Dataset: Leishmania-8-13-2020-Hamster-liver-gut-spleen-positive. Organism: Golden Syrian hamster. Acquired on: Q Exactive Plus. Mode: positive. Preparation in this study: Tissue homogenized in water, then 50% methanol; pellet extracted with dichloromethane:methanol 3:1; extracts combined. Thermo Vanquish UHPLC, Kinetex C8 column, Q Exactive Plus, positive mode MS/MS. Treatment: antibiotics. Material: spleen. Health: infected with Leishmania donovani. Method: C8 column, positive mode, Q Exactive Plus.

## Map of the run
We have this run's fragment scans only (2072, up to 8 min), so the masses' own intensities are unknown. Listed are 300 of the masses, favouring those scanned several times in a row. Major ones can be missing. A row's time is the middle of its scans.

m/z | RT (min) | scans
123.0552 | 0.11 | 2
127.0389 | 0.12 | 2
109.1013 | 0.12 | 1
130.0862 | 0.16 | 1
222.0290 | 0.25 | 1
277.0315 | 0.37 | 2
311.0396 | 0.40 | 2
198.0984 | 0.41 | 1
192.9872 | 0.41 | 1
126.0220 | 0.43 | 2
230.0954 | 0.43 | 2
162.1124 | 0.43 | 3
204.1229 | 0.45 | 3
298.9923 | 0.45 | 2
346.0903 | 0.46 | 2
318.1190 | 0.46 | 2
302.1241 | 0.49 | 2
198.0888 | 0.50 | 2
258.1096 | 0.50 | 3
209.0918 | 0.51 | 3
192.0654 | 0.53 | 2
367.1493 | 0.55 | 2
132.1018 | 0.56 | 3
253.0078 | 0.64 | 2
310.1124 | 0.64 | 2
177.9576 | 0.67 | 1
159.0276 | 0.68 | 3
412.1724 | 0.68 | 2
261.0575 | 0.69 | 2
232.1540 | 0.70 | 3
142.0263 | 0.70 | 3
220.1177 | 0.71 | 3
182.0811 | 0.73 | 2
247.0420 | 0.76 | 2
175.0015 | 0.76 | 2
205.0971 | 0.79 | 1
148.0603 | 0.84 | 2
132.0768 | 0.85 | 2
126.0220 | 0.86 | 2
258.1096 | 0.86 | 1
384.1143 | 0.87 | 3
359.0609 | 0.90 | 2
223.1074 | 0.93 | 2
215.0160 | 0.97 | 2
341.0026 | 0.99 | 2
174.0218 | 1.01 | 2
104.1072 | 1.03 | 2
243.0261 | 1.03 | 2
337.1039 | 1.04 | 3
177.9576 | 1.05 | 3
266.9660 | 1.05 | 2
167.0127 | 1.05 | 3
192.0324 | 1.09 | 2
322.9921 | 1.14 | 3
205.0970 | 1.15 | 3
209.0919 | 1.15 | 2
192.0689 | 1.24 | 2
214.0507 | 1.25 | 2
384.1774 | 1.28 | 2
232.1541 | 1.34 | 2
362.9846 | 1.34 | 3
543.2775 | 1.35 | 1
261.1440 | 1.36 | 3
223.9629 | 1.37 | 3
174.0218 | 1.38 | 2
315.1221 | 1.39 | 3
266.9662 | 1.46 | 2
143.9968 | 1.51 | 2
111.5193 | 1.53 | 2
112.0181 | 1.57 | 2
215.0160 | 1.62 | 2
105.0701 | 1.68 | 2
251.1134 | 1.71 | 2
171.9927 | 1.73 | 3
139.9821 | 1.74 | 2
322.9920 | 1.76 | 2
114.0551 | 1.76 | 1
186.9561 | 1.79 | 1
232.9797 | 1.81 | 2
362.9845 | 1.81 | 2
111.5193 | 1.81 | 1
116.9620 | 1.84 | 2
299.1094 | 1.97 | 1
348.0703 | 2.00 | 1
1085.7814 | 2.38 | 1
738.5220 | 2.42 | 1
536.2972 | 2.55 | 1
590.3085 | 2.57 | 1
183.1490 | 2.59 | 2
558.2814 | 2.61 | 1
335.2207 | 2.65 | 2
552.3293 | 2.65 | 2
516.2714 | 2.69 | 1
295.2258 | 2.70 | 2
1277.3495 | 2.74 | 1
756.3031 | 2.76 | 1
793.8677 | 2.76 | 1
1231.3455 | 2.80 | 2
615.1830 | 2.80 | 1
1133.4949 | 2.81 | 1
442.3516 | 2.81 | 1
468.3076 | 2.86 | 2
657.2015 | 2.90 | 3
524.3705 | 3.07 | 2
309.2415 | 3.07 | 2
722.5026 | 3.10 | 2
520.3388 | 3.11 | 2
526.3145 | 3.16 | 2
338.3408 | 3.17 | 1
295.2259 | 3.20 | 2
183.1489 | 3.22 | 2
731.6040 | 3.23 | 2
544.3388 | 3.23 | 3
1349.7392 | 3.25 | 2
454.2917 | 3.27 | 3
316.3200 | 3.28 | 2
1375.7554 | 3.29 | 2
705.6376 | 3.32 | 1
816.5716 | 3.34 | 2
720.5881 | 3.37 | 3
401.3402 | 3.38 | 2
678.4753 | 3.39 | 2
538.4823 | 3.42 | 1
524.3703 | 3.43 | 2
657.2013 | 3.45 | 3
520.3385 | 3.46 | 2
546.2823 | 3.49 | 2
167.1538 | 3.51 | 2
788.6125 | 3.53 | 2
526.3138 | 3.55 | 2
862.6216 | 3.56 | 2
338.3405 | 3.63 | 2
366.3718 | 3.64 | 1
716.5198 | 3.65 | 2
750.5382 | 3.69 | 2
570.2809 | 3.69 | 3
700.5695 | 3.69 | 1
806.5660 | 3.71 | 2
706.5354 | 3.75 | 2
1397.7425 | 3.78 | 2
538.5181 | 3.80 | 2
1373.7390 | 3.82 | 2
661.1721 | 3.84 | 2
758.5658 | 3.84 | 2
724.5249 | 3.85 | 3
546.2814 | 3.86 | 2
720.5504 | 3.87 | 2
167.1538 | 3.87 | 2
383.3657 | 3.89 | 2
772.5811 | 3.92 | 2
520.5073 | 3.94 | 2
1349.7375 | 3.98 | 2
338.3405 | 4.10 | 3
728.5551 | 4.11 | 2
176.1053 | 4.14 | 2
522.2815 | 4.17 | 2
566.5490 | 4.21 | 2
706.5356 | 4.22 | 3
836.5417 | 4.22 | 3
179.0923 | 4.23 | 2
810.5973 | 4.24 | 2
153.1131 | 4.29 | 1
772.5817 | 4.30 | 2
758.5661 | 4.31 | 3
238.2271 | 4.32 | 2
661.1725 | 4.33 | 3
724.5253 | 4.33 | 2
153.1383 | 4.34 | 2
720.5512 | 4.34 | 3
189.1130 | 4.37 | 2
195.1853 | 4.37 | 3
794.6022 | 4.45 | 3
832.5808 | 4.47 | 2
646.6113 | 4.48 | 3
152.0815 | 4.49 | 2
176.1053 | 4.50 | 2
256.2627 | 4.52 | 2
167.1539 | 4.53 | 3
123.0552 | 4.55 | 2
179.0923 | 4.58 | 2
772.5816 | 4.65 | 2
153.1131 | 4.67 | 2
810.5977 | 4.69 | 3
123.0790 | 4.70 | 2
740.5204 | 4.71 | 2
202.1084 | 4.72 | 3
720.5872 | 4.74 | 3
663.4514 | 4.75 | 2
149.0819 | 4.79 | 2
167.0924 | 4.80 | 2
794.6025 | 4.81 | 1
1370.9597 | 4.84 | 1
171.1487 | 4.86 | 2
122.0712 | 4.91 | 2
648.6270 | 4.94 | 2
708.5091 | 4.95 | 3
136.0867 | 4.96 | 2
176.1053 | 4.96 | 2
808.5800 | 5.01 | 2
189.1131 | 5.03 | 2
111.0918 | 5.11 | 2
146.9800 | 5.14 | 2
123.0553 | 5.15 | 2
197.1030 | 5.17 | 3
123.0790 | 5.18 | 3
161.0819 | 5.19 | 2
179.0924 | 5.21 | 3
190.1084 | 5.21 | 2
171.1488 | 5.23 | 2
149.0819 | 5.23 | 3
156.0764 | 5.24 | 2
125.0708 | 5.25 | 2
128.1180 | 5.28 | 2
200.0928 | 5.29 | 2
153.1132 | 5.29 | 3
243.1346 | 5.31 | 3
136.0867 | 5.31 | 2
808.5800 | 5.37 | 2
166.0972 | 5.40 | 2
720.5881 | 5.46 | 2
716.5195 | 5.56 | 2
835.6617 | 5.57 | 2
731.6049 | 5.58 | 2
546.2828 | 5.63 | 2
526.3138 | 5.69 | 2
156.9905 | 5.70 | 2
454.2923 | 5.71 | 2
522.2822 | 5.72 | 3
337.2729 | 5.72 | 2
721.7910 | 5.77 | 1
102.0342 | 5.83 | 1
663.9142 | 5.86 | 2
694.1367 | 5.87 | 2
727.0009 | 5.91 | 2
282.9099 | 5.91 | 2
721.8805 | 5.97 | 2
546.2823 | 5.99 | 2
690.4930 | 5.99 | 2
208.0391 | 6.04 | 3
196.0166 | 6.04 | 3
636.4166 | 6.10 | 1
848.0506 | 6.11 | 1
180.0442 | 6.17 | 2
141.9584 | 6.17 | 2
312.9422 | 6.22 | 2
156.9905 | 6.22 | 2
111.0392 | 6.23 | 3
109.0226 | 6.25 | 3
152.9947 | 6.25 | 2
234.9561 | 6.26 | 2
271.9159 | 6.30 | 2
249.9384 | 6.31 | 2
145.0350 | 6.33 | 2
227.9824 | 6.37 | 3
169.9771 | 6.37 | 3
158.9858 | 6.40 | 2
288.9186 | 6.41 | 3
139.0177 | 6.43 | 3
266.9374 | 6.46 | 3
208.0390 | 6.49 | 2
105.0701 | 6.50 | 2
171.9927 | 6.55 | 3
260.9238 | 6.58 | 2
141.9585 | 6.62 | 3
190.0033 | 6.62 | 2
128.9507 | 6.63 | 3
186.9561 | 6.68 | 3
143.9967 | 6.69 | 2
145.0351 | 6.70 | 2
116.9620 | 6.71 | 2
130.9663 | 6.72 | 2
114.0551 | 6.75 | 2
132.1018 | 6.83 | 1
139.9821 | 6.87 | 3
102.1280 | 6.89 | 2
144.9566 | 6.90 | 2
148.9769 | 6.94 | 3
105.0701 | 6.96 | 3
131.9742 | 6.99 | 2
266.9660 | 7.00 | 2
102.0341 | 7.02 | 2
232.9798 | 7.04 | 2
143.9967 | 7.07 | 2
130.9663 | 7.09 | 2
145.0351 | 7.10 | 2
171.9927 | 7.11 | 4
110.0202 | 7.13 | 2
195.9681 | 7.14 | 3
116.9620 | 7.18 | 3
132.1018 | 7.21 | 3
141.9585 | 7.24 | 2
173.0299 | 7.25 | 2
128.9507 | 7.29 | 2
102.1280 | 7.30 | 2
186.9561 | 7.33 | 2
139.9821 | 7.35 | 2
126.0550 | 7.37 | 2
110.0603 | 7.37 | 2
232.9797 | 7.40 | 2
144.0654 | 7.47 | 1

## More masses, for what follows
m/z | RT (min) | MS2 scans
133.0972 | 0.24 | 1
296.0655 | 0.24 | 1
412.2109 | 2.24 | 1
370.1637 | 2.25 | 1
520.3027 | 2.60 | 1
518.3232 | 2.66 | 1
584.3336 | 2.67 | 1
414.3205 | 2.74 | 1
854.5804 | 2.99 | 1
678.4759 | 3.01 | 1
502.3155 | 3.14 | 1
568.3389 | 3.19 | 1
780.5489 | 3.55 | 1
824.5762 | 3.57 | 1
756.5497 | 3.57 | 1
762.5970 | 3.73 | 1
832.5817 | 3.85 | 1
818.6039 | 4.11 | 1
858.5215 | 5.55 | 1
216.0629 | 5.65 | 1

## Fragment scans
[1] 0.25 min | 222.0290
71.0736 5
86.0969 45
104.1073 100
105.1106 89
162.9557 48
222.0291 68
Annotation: Likely Phosphocholine, C[N+](C)(C)CCOP(=O)([O-])O (C5H14NO4P, [M+K]+). Estimated probability 0.81. Class: Organic phosphoric acids and derivatives.
Assigned peaks:
- 222.0291 precursor
- 162.9557 C2H5KO4P+ loss of C3H9N
- 104.1073 C5H14NO+ choline
- 86.0969 C5H12N+
Chance of each structure for C5H14NO4P [M+K]+:
- Phosphocholine, C[N+](C)(C)CCOP(=O)([O-])O 0.81
- something else 0.19

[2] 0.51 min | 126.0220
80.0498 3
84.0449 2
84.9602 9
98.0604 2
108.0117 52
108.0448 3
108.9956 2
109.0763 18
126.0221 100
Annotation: Taurine, NCCS(=O)(=O)O; C2H7NO3S, [M+H]+. No standard was run. Estimated probability 0.97. Class: Organic sulfonic acids and derivatives.
Assigned peaks:
- 126.0221 precursor
- 108.9956 C2H5O3S+ loss of NH3
- 108.0117 C2H6NO2S+ loss of H2O
Chance of each structure for C2H7NO3S [M+H]+:
- Taurine, NCCS(=O)(=O)O 0.97
- something else 0.03

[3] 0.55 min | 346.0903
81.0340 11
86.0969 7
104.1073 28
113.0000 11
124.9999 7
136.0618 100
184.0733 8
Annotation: Tentatively COP(=O)(O)OC1CC(n2cnc3c(N)ncnc32)OC1CO (C11H16N5O6P, [M+H]+). Estimated probability 0.68.
Assigned peaks:
- 124.9999 C2H6O4P+
- 113.0000 CH6O4P+
- 104.1073 C5H14NO+
- 86.0969 C5H12N+
- 81.0340 C5H5O+
Chance of each structure for C11H16N5O6P [M+H]+:
- COP(=O)(O)OC1CC(n2cnc3c(N)ncnc32)OC1CO 0.68
- something else 0.32

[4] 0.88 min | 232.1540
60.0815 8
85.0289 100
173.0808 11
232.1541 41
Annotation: [M]+ of CAR 4:0, C11H22NO4; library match, given at the level the spectrum supports.
Assigned peaks:
- 232.1541 precursor
- 173.0808 C8H13O4+ loss of C3H9N
- 85.0289 C4H5O2+
- 60.0815 C3H10N+

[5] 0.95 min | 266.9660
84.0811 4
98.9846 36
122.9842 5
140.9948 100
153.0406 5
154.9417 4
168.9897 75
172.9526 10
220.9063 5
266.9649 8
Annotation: Tentatively 2,3-Bisphosphoglyceric acid, O=C(O)C(COP(=O)(O)O)OP(=O)(O)O or a related isomer (C3H8O10P2, [M+H]+). Estimated probability 0.61. Class: Organic phosphonic acids and derivatives.
Assigned peaks:
- 266.9649 precursor
- 168.9897 C3H6O6P+ loss of H3PO4
- 140.9948 C2H6O5P+
- 122.9842 C2H4O4P+
- 98.9846 H4O4P+
Chance of each structure for C3H8O10P2 [M+H]+:
- 2,3-Bisphosphoglyceric acid, O=C(O)C(COP(=O)(O)O)OP(=O)(O)O 0.47
- 1,3-Bisphosphoglyceric acid, O=C(OP(=O)(O)O)C(O)COP(=O)(O)O 0.09
- (1,2-dihydroxy-3-oxo-3-phosphonooxypropyl)phosphonic acid, O=C(OP(=O)(O)O)C(O)C(O)P(=O)(O)O 0.03
- something else 0.41

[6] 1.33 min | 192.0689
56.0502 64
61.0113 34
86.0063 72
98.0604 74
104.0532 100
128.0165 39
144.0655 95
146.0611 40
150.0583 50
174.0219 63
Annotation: Level 3: C7H13NO3S | [M+H]+ | N-acetyl-dl-methionine or isomer | O=C(O)C(CCSC)NC(C)=O. Compound class: Organic acids and derivatives > Carboxylic acids and derivatives.
Assigned peaks:
- 150.0583 C5H12NO2S+ loss of C2H2O
- 144.0655 C6H10NO3+ loss of CH4S
- 128.0165 C5H6NOS+
- 104.0532 C4H10NS+ loss of C3H4O3
- 98.0604 C5H8NO+ loss of C2H6O2S
- 86.0063 C3H4NS+
- 61.0113 C2H5S+
- 56.0502 C3H6N+

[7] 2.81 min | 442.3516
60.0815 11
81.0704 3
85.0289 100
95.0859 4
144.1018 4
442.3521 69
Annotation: Fragments are those of a acylcarnitine. Mass fits CAR 18:1;O, C25H47NO5, as [M+H]+. The places of the oxygens and of any double bond are not determined.
Assigned peaks:
- 442.3521 precursor
- 85.0289 C4H5O2+
- 60.0815 C3H10N+

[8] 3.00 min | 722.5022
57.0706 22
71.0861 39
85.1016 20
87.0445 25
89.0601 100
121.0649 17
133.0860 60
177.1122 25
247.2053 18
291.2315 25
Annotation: Tentatively CCCCCCCCCc1ccc(OCCOCCOCCOCCOCCOCCOCCOCCOCCOCCOCCO)cc1 or a related isomer (C37H68O12, [M+NH4]+). Estimated probability 0.52. Class: Phenol ethers.
Assigned peaks:
- 291.2315 C19H31O2+
- 247.2053 C17H27O+
- 177.1122 C8H17O4+
- 133.0860 C6H13O3+
- 121.0649 C8H9O+
- 89.0601 C4H9O2+
- 87.0445 C4H7O2+
- 85.1016 C6H13+
- 71.0861 C5H11+
- 57.0706 C4H9+
Chance of each structure for C37H68O12 [M+NH4]+:
- CCCCCCCCCc1ccc(OCCOCCOCCOCCOCCOCCOCCOCCOCCOCCOCCO)cc1 0.37
- CCCCCCC(C)(C)c1ccc(OCCOCCOCCOCCOCCOCCOCCOCCOCCOCCOCCO)cc1 0.11
- CCC(C)CCC(CC)c1ccc(OCCOCCOCCOCCOCCOCCOCCOCCOCCOCCOCCO)cc1 0.06
- something else 0.46

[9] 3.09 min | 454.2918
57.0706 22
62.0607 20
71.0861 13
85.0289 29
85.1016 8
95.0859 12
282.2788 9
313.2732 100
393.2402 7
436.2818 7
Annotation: Level 3: LPE 16:0 | C21H44NO7P | [M+H]+.
Assigned peaks:
- 436.2818 C21H43NO6P+ loss of H2O
- 393.2402 C19H38O6P+ loss of C2H7NO
- 313.2732 C19H37O3+
- 282.2788 C18H36NO+
- 95.0859 C7H11+
- 85.1016 C6H13+
- 85.0289 C4H5O2+
- 71.0861 C5H11+
- 62.0607 C2H8NO+
- 57.0706 C4H9+

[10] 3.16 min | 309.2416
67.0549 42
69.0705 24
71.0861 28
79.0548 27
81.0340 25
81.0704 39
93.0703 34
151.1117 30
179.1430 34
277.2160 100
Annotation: Tentatively the lipid FA 18:3;O methyl ester (C19H32O3, [M+H]+). Estimated probability 0.63.
Assigned peaks:
- 277.2160 C18H29O2+ loss of CH4O
- 179.1430 C12H19O+
- 151.1117 C10H15O+
- 93.0703 C7H9+
- 81.0704 C6H9+
- 81.0340 C5H5O+
- 79.0548 C6H7+
- 71.0861 C5H11+
- 69.0705 C5H9+
- 67.0549 C5H7+

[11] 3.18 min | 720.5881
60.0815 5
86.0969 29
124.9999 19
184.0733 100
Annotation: [M+H]+ of PC O-32:0, C40H82NO7P (rule-based lipid annotation). Sum composition; the individual chains are not resolved.
Assigned peaks:
- 184.0733 C5H15NO4P+
- 124.9999 C2H6O4P+
- 86.0969 C5H12N+
- 60.0815 C3H10N+

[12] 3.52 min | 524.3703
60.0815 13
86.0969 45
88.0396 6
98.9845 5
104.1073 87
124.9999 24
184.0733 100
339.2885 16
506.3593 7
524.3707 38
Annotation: Fragments are those of a lysophosphatidylcholine. Mass fits LPC 18:0, C26H54NO7P, as [M+H]+.
Assigned peaks:
- 524.3707 precursor
- 506.3593 C26H53NO6P+ loss of H2O
- 184.0733 C5H15NO4P+
- 124.9999 C2H6O4P+
- 104.1073 C5H14NO+
- 98.9845 H4O4P+
- 88.0396 C3H6NO2+
- 86.0969 C5H12N+
- 60.0815 C3H10N+

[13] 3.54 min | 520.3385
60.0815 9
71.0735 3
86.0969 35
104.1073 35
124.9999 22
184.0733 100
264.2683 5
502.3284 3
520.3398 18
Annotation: [M+H]+ of LPC 18:2, C26H50NO7P (rule-based lipid annotation).
Assigned peaks:
- 520.3398 precursor
- 264.2683 C18H34N+
- 184.0733 C5H15NO4P+
- 124.9999 C2H6O4P+
- 104.1073 C5H14NO+
- 86.0969 C5H12N+
- 60.0815 C3H10N+

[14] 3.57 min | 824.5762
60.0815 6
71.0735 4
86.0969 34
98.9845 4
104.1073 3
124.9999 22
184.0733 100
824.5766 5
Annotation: [M+H]+ of PC 38:5;O, C46H82NO9P. Estimated probability 0.94.
Assigned peaks:
- 824.5766 precursor
- 184.0733 C5H15NO4P+
- 124.9999 C2H6O4P+
- 86.0969 C5H12N+
- 60.0815 C3H10N+

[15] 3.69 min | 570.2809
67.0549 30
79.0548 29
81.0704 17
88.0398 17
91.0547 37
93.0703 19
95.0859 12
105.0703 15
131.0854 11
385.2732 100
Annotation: Tentative: LPS 22:6 (C28H44NO9P, [M+H]+).
Assigned peaks:
- 131.0854 C10H11+
- 105.0703 C8H9+
- 95.0859 C7H11+
- 93.0703 C7H9+
- 91.0547 C7H7+

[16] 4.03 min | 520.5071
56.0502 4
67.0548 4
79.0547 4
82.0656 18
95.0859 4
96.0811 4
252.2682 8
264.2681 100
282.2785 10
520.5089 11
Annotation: Cer 18:1;O2/16:0, C34H67NO3, [M+H-H2O]+; ceramide by its class-specific fragments.
Assigned peaks:
- 520.5089 precursor
- 282.2785 C18H36NO+
- 264.2681 C18H34N+
- 252.2682 C17H34N+
- 95.0859 C7H11+
- 82.0656 C5H8N+
- 67.0548 C5H7+
- 56.0502 C3H6N+

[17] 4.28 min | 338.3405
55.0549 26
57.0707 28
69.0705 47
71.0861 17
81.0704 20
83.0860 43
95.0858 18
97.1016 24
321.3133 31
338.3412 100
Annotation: [M+H]+ of FA 22:1 amide, C22H43NO; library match, given at the level the spectrum supports. Compound class: fatty acid amide.
Assigned peaks:
- 338.3412 precursor
- 97.1016 C7H13+
- 95.0858 C7H11+
- 83.0860 C6H11+
- 81.0704 C6H9+
- 71.0861 C5H11+
- 69.0705 C5H9+
- 57.0707 C4H9+
- 55.0549 C4H7+

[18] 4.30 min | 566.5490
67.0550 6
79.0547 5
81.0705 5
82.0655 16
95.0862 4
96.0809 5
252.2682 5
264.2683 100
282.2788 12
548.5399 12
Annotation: The fragments point to ceramide: Cer 18:1;O2/18:0, C36H71NO3, [M+H]+.
Assigned peaks:
- 548.5399 C36H70NO2+ loss of H2O
- 282.2788 C18H36NO+
- 264.2683 C18H34N+
- 252.2682 C17H34N+
- 96.0809 C6H10N+
- 82.0655 C5H8N+
- 81.0705 C6H9+
- 79.0547 C6H7+
- 67.0550 C5H7+

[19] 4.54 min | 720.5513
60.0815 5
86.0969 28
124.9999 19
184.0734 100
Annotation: PC 31:0, C39H78NO8P, [M+H]+; phosphatidylcholine by its class-specific fragments.
Assigned peaks:
- 184.0734 C5H15NO4P+
- 124.9999 C2H6O4P+
- 86.0969 C5H12N+
- 60.0815 C3H10N+

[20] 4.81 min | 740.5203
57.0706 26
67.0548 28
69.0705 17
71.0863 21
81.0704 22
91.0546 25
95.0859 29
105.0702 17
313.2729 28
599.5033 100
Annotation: phosphatidylethanolamine; PE 36:4; C41H74NO8P; [M+H]+. Sum composition; the individual chains are not resolved.
Assigned peaks:
- 599.5033 C39H67O4+
- 105.0702 C8H9+
- 95.0859 C7H11+
- 91.0546 C7H7+
- 81.0704 C6H9+
- 71.0863 C5H11+
- 69.0705 C5H9+
- 67.0548 C5H7+
- 57.0706 C4H9+

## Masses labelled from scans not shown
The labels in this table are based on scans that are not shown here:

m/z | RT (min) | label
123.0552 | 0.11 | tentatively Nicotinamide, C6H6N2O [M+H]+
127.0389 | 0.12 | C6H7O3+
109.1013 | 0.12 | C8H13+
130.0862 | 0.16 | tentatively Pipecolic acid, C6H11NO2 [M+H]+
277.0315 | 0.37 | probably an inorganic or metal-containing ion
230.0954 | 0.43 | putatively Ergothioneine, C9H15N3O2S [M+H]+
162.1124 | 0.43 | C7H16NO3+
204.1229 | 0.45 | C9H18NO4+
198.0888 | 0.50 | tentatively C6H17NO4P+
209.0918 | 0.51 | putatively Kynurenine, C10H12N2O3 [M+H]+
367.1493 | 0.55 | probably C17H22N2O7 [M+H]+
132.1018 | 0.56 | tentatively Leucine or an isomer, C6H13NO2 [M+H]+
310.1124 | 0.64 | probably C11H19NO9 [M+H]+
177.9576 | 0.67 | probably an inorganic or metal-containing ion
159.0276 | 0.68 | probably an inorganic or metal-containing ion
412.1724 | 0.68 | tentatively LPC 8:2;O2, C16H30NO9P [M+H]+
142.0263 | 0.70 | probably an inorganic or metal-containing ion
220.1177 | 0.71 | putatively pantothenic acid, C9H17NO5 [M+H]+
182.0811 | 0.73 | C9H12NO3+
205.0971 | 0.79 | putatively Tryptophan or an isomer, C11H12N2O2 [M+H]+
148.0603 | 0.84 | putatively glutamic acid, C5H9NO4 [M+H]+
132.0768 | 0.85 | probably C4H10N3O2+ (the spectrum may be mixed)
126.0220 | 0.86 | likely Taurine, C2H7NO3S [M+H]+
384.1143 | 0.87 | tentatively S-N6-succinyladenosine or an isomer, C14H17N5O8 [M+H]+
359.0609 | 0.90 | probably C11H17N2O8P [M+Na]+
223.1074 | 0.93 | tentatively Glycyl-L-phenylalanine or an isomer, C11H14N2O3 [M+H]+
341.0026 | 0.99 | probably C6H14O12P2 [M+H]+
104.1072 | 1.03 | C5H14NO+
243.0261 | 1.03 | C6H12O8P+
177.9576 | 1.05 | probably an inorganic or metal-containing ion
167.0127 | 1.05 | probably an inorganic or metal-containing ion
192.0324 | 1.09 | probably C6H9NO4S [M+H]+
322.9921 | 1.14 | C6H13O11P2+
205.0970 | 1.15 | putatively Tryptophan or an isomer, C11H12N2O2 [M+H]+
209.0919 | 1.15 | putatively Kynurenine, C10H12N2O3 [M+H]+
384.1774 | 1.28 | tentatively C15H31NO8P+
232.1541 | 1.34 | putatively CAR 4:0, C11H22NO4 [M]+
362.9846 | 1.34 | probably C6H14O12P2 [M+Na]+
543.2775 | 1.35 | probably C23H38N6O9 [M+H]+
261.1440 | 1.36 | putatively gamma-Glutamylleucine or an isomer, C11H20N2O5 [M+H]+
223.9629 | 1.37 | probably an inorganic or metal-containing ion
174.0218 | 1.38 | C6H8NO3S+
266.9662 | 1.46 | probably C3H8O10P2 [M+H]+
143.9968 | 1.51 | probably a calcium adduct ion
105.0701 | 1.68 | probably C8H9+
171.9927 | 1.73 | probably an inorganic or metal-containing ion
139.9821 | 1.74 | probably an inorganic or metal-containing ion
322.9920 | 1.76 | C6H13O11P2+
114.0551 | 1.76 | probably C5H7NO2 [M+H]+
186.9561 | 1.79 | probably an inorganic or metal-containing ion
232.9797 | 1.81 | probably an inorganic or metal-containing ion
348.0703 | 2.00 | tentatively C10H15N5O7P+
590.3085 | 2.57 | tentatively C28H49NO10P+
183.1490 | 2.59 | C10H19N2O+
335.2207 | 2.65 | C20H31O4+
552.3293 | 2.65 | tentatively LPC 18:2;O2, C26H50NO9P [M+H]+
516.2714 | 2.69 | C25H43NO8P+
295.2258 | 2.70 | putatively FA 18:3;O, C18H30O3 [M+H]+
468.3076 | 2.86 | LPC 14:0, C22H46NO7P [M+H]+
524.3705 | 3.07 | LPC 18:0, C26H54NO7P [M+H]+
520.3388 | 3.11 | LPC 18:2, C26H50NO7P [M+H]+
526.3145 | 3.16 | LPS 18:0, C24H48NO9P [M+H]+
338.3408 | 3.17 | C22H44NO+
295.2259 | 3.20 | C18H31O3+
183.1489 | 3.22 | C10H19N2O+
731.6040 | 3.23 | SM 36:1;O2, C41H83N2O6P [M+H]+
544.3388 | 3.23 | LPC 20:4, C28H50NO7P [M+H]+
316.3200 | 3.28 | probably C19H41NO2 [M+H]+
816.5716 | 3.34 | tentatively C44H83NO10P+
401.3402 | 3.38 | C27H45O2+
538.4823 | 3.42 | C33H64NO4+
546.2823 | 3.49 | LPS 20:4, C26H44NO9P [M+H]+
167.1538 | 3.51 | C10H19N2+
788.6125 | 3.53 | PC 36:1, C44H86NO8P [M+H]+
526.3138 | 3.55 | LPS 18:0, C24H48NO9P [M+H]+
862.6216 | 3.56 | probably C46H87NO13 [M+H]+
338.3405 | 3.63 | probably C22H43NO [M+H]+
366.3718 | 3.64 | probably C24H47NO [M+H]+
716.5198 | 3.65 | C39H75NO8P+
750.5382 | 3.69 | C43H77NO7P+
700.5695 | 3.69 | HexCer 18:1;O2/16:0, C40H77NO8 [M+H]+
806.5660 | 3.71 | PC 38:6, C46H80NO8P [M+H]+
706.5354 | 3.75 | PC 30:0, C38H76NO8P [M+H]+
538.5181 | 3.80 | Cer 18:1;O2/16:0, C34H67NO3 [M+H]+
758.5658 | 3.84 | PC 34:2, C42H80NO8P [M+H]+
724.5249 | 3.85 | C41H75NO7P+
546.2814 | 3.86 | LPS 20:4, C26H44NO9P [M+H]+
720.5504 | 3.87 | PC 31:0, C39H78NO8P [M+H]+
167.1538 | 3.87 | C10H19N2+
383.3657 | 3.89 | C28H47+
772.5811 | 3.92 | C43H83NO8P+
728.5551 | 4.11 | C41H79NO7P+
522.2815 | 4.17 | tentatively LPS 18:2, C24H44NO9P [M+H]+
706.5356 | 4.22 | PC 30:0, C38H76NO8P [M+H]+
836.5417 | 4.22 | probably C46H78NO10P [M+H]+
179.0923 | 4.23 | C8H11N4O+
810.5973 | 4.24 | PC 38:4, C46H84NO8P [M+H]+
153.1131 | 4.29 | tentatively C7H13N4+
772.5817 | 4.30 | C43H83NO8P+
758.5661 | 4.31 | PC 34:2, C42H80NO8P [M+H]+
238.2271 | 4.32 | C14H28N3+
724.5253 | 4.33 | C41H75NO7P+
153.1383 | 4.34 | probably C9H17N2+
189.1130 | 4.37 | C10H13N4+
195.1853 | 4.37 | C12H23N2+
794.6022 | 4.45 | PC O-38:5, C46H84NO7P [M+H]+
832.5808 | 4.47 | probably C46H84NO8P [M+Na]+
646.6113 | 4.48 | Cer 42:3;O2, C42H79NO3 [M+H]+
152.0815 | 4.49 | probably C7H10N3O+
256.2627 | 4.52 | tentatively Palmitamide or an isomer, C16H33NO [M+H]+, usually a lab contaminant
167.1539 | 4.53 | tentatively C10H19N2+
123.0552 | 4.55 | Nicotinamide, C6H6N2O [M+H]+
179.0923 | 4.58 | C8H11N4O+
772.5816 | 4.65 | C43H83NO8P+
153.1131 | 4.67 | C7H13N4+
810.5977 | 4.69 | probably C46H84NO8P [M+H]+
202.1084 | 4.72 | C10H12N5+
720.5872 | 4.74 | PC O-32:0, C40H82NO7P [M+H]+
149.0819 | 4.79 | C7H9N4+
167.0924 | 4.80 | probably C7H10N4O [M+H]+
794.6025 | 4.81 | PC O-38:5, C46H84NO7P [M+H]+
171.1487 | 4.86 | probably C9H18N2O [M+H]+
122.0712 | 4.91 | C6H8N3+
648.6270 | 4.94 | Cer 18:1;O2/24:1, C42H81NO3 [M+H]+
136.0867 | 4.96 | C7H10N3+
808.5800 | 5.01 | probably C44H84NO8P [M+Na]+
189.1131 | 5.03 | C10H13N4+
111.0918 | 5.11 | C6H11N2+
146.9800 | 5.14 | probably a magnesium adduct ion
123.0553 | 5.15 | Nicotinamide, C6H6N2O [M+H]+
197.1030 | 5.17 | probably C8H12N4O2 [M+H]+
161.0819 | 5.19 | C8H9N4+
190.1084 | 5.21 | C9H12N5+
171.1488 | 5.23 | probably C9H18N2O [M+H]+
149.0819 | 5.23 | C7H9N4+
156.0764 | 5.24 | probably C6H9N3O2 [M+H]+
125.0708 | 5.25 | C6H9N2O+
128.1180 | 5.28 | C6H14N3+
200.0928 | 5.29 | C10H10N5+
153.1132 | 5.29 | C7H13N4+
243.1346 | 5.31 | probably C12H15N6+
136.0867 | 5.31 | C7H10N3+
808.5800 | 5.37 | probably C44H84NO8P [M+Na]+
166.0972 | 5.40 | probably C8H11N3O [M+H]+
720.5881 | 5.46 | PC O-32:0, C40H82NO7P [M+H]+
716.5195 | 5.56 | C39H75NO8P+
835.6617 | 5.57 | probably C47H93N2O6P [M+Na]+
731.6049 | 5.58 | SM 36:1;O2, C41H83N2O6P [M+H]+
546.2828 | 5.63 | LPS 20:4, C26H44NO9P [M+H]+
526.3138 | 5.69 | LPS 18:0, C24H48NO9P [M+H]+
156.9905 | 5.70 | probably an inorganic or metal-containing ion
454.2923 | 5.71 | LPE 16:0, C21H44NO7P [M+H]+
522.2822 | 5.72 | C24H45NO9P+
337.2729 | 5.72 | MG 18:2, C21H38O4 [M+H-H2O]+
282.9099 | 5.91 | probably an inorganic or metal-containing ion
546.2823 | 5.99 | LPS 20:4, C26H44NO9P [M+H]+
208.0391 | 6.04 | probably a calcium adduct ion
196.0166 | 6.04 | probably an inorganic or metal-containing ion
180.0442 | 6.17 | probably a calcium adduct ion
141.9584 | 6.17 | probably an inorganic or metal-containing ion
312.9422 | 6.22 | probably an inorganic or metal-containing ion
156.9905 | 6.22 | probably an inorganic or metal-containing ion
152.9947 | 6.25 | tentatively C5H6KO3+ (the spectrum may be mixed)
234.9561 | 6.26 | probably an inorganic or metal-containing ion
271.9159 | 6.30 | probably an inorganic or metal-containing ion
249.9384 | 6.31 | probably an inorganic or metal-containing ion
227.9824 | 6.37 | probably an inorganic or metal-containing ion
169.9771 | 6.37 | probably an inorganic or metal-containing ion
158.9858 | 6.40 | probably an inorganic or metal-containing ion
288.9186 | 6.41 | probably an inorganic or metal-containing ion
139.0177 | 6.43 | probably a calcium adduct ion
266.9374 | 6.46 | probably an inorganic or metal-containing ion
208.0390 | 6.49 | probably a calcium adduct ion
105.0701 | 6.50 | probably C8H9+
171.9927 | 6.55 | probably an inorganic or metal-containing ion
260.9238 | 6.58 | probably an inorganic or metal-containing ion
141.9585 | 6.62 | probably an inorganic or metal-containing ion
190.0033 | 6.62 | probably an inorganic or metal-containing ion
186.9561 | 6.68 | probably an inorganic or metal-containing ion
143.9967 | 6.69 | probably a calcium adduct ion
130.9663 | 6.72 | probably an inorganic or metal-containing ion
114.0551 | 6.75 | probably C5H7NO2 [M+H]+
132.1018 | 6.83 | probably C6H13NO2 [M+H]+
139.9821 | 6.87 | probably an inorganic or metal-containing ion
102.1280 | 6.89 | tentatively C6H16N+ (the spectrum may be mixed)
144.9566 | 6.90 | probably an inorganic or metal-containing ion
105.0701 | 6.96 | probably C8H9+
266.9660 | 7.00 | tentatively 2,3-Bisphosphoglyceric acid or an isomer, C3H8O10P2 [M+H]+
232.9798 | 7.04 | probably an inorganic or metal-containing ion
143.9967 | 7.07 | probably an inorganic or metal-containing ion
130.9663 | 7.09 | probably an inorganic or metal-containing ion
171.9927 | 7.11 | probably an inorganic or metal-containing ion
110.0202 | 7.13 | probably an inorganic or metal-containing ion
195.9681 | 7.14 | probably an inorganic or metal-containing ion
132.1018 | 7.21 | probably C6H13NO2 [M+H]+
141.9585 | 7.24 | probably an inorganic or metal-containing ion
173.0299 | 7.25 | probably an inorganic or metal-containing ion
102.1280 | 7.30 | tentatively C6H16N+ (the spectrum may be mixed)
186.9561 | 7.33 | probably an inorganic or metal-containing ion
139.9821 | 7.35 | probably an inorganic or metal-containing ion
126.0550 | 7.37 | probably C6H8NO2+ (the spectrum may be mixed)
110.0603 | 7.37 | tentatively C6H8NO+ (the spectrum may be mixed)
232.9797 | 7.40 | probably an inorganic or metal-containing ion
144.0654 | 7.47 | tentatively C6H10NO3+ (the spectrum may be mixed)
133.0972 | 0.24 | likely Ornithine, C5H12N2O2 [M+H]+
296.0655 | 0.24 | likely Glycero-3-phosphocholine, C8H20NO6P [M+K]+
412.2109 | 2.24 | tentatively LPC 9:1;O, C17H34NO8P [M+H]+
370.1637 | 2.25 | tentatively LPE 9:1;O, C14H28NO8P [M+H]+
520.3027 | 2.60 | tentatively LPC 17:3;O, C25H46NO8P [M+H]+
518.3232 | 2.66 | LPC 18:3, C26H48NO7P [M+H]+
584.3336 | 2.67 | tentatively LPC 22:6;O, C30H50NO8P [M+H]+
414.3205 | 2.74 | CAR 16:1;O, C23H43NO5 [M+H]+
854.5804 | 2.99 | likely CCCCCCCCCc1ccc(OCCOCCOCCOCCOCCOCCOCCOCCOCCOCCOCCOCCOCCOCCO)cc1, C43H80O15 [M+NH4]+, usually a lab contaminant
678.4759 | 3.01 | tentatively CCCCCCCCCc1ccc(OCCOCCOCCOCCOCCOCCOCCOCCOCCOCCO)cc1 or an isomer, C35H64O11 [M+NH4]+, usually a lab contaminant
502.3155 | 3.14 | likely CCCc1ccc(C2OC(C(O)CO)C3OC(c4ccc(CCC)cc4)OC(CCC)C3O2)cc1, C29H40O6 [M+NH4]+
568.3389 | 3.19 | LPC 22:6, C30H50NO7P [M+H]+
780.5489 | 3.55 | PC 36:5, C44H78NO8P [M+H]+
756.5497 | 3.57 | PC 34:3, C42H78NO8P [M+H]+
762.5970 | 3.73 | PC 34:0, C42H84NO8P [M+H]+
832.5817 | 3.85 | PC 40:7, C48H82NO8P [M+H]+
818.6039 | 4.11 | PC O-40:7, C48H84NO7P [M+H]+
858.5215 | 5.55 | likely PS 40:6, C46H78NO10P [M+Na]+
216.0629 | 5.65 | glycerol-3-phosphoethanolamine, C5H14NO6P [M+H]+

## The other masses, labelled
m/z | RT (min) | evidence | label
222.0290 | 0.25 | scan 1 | likely Phosphocholine, C5H14NO4P [M+K]+
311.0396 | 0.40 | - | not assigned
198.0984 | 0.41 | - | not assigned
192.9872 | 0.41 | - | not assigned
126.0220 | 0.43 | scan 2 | Taurine, C2H7NO3S [M+H]+
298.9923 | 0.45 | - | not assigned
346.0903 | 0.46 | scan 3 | tentatively COP(=O)(O)OC1CC(n2cnc3c(N)ncnc32)OC1CO, C11H16N5O6P [M+H]+
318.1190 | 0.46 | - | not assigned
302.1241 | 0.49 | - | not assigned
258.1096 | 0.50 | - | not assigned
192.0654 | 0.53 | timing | probably [M+H-NH3]+ of the molecule that gives 209.0918 (putatively Kynurenine)
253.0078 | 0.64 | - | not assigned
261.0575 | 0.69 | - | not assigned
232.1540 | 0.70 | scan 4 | putatively CAR 4:0, C11H22NO4 [M]+
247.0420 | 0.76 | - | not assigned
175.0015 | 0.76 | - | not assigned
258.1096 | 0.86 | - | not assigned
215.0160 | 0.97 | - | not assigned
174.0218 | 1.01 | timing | probably [M+H-H2O]+ of the molecule that gives 192.0324 (C6H9NO4S)
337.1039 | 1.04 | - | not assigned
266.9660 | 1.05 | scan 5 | tentatively 2,3-Bisphosphoglyceric acid or an isomer, C3H8O10P2 [M+H]+
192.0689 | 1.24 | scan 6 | tentatively N-acetyl-dl-methionine or an isomer, C7H13NO3S [M+H]+
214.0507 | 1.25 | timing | probably [M+Na]+ of the molecule that gives 192.0689 (tentatively N-acetyl-dl-methionine or an isomer)
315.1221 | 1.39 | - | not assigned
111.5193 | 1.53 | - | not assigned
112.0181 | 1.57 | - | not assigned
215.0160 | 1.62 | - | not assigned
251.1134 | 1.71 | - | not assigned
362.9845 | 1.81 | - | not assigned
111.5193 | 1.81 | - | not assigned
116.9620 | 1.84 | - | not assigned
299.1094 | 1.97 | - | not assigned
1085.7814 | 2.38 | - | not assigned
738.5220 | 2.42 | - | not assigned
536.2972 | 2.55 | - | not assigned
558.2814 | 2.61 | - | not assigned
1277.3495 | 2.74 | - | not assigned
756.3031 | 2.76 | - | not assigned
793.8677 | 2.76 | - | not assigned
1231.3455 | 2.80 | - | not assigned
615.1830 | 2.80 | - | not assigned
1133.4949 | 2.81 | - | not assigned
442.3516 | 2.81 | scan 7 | CAR 18:1;O, C25H47NO5 [M+H]+
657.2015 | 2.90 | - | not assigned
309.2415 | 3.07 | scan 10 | tentatively FA 18:3;O methyl ester, C19H32O3 [M+H]+
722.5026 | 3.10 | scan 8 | tentatively CCCCCCCCCc1ccc(OCCOCCOCCOCCOCCOCCOCCOCCOCCOCCOCCO)cc1 or an isomer, C37H68O12 [M+NH4]+, usually a lab contaminant
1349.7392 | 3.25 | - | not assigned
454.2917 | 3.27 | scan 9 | LPE 16:0, C21H44NO7P [M+H]+
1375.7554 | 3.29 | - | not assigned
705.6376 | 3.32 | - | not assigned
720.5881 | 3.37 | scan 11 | PC O-32:0, C40H82NO7P [M+H]+
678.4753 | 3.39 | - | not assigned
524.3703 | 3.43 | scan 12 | LPC 18:0, C26H54NO7P [M+H]+
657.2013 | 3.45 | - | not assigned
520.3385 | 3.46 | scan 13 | LPC 18:2, C26H50NO7P [M+H]+
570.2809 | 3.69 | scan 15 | tentatively LPS 22:6 or an isomer, C28H44NO9P [M+H]+
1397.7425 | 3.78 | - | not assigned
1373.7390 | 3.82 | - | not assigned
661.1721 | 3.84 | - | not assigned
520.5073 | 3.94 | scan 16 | Cer 18:1;O2/16:0, C34H67NO3 [M+H-H2O]+
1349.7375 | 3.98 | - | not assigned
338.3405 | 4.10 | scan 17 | putatively FA 22:1 amide, C22H43NO [M+H]+, usually a lab contaminant
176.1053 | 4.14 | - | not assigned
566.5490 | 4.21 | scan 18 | Cer 18:1;O2/18:0, C36H71NO3 [M+H]+
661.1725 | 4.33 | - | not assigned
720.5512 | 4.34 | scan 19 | PC 31:0, C39H78NO8P [M+H]+
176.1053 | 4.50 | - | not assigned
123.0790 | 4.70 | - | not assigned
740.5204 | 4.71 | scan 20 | PE 36:4, C41H74NO8P [M+H]+
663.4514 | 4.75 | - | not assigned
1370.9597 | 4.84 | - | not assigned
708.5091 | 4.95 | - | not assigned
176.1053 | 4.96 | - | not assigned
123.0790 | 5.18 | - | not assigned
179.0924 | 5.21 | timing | probably [M+H-H2O]+ of the molecule that gives 197.1030 (C8H12N4O2)
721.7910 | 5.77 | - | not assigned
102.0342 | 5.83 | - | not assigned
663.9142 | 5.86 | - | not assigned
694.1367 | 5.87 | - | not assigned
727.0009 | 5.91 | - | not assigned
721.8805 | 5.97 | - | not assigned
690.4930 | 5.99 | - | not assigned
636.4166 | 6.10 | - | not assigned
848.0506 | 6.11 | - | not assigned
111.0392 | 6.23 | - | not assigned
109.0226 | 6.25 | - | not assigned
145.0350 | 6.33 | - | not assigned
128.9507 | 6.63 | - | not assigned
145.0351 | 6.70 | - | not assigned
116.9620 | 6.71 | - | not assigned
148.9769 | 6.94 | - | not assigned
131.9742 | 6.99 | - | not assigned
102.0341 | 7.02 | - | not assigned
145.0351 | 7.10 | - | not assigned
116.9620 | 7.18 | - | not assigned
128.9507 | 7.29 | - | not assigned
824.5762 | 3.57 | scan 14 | PC 38:5;O, C46H82NO9P [M+H]+

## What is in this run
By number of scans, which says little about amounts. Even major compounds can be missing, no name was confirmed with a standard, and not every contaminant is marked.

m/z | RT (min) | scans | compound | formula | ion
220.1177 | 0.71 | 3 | putatively pantothenic acid | C9H17NO5 | [M+H]+
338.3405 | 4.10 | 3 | putatively FA 22:1 amide, usually a lab contaminant | C22H43NO | [M+H]+
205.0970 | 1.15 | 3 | putatively Tryptophan or an isomer | C11H12N2O2 | [M+H]+
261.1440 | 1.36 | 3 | putatively gamma-Glutamylleucine or an isomer | C11H20N2O5 | [M+H]+
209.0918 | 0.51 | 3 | putatively Kynurenine | C10H12N2O3 | [M+H]+
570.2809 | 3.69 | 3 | tentatively LPS 22:6 or an isomer | C28H44NO9P | [M+H]+
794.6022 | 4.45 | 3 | PC O-38:5 | C46H84NO7P | [M+H]+
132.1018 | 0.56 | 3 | tentatively Leucine or an isomer | C6H13NO2 | [M+H]+
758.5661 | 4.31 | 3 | PC 34:2 | C42H80NO8P | [M+H]+
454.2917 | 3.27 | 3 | LPE 16:0 | C21H44NO7P | [M+H]+
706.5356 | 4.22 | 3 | PC 30:0 | C38H76NO8P | [M+H]+
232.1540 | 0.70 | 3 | putatively CAR 4:0 | C11H22NO4 | [M]+
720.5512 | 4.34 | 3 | PC 31:0 | C39H78NO8P | [M+H]+
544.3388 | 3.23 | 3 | LPC 20:4 | C28H50NO7P | [M+H]+
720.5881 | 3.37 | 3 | PC O-32:0 | C40H82NO7P | [M+H]+
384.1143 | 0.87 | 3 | tentatively S-N6-succinyladenosine or an isomer | C14H17N5O8 | [M+H]+
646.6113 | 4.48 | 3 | Cer 42:3;O2 | C42H79NO3 | [M+H]+
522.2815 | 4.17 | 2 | tentatively LPS 18:2 | C24H44NO9P | [M+H]+
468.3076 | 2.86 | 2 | LPC 14:0 | C22H46NO7P | [M+H]+
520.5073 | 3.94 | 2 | Cer 18:1;O2/16:0 | C34H67NO3 | [M+H-H2O]+
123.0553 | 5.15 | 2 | Nicotinamide | C6H6N2O | [M+H]+
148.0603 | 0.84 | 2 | putatively glutamic acid | C5H9NO4 | [M+H]+
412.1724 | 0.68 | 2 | tentatively LPC 8:2;O2 | C16H30NO9P | [M+H]+
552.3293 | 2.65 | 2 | tentatively LPC 18:2;O2 | C26H50NO9P | [M+H]+
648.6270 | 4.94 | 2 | Cer 18:1;O2/24:1 | C42H81NO3 | [M+H]+
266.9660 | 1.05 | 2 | tentatively 2,3-Bisphosphoglyceric acid or an isomer | C3H8O10P2 | [M+H]+
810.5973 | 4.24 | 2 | PC 38:4 | C46H84NO8P | [M+H]+
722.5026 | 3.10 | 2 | tentatively CCCCCCCCCc1ccc(OCCOCCOCCOCCOCCOCCOCCOCCOCCOCCOCCO)cc1 or an isomer, usually a lab contaminant | C37H68O12 | [M+NH4]+
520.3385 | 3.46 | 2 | LPC 18:2 | C26H50NO7P | [M+H]+
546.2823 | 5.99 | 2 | LPS 20:4 | C26H44NO9P | [M+H]+
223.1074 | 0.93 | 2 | tentatively Glycyl-L-phenylalanine or an isomer | C11H14N2O3 | [M+H]+
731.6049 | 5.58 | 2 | SM 36:1;O2 | C41H83N2O6P | [M+H]+
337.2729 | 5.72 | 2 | MG 18:2 | C21H38O4 | [M+H-H2O]+
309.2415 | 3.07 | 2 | tentatively FA 18:3;O methyl ester | C19H32O3 | [M+H]+
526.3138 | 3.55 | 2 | LPS 18:0 | C24H48NO9P | [M+H]+
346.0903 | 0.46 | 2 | tentatively COP(=O)(O)OC1CC(n2cnc3c(N)ncnc32)OC1CO | C11H16N5O6P | [M+H]+
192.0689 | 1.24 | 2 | tentatively N-acetyl-dl-methionine or an isomer | C7H13NO3S | [M+H]+
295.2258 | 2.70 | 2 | putatively FA 18:3;O | C18H30O3 | [M+H]+
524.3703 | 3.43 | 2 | LPC 18:0 | C26H54NO7P | [M+H]+
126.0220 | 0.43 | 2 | Taurine | C2H7NO3S | [M+H]+
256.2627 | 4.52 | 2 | tentatively Palmitamide or an isomer, usually a lab contaminant | C16H33NO | [M+H]+
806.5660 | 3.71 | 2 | PC 38:6 | C46H80NO8P | [M+H]+
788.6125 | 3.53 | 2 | PC 36:1 | C44H86NO8P | [M+H]+
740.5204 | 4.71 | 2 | PE 36:4 | C41H74NO8P | [M+H]+
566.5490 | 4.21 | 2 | Cer 18:1;O2/18:0 | C36H71NO3 | [M+H]+
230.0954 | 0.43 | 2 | putatively Ergothioneine | C9H15N3O2S | [M+H]+
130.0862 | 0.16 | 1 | tentatively Pipecolic acid | C6H11NO2 | [M+H]+
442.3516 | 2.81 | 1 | CAR 18:1;O | C25H47NO5 | [M+H]+
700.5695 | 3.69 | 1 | HexCer 18:1;O2/16:0 | C40H77NO8 | [M+H]+
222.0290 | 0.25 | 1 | likely Phosphocholine | C5H14NO4P | [M+K]+
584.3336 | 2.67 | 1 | tentatively LPC 22:6;O | C30H50NO8P | [M+H]+
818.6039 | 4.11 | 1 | PC O-40:7 | C48H84NO7P | [M+H]+
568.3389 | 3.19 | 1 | LPC 22:6 | C30H50NO7P | [M+H]+
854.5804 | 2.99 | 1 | likely CCCCCCCCCc1ccc(OCCOCCOCCOCCOCCOCCOCCOCCOCCOCCOCCOCCOCCOCCO)cc1, usually a lab contaminant | C43H80O15 | [M+NH4]+
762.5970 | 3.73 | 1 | PC 34:0 | C42H84NO8P | [M+H]+
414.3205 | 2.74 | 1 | CAR 16:1;O | C23H43NO5 | [M+H]+
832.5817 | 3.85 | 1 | PC 40:7 | C48H82NO8P | [M+H]+
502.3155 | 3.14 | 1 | likely CCCc1ccc(C2OC(C(O)CO)C3OC(c4ccc(CCC)cc4)OC(CCC)C3O2)cc1 | C29H40O6 | [M+NH4]+
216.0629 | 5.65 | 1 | glycerol-3-phosphoethanolamine | C5H14NO6P | [M+H]+
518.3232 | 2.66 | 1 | LPC 18:3 | C26H48NO7P | [M+H]+
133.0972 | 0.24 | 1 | likely Ornithine | C5H12N2O2 | [M+H]+
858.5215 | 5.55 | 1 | likely PS 40:6 | C46H78NO10P | [M+Na]+
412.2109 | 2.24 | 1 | tentatively LPC 9:1;O | C17H34NO8P | [M+H]+
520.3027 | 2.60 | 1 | tentatively LPC 17:3;O | C25H46NO8P | [M+H]+
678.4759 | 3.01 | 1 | tentatively CCCCCCCCCc1ccc(OCCOCCOCCOCCOCCOCCOCCOCCOCCOCCO)cc1 or an isomer, usually a lab contaminant | C35H64O11 | [M+NH4]+
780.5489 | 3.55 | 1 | PC 36:5 | C44H78NO8P | [M+H]+
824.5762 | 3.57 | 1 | PC 38:5;O | C46H82NO9P | [M+H]+
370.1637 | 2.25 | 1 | tentatively LPE 9:1;O | C14H28NO8P | [M+H]+
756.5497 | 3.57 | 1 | PC 34:3 | C42H78NO8P | [M+H]+
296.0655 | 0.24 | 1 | likely Glycero-3-phosphocholine | C8H20NO6P | [M+K]+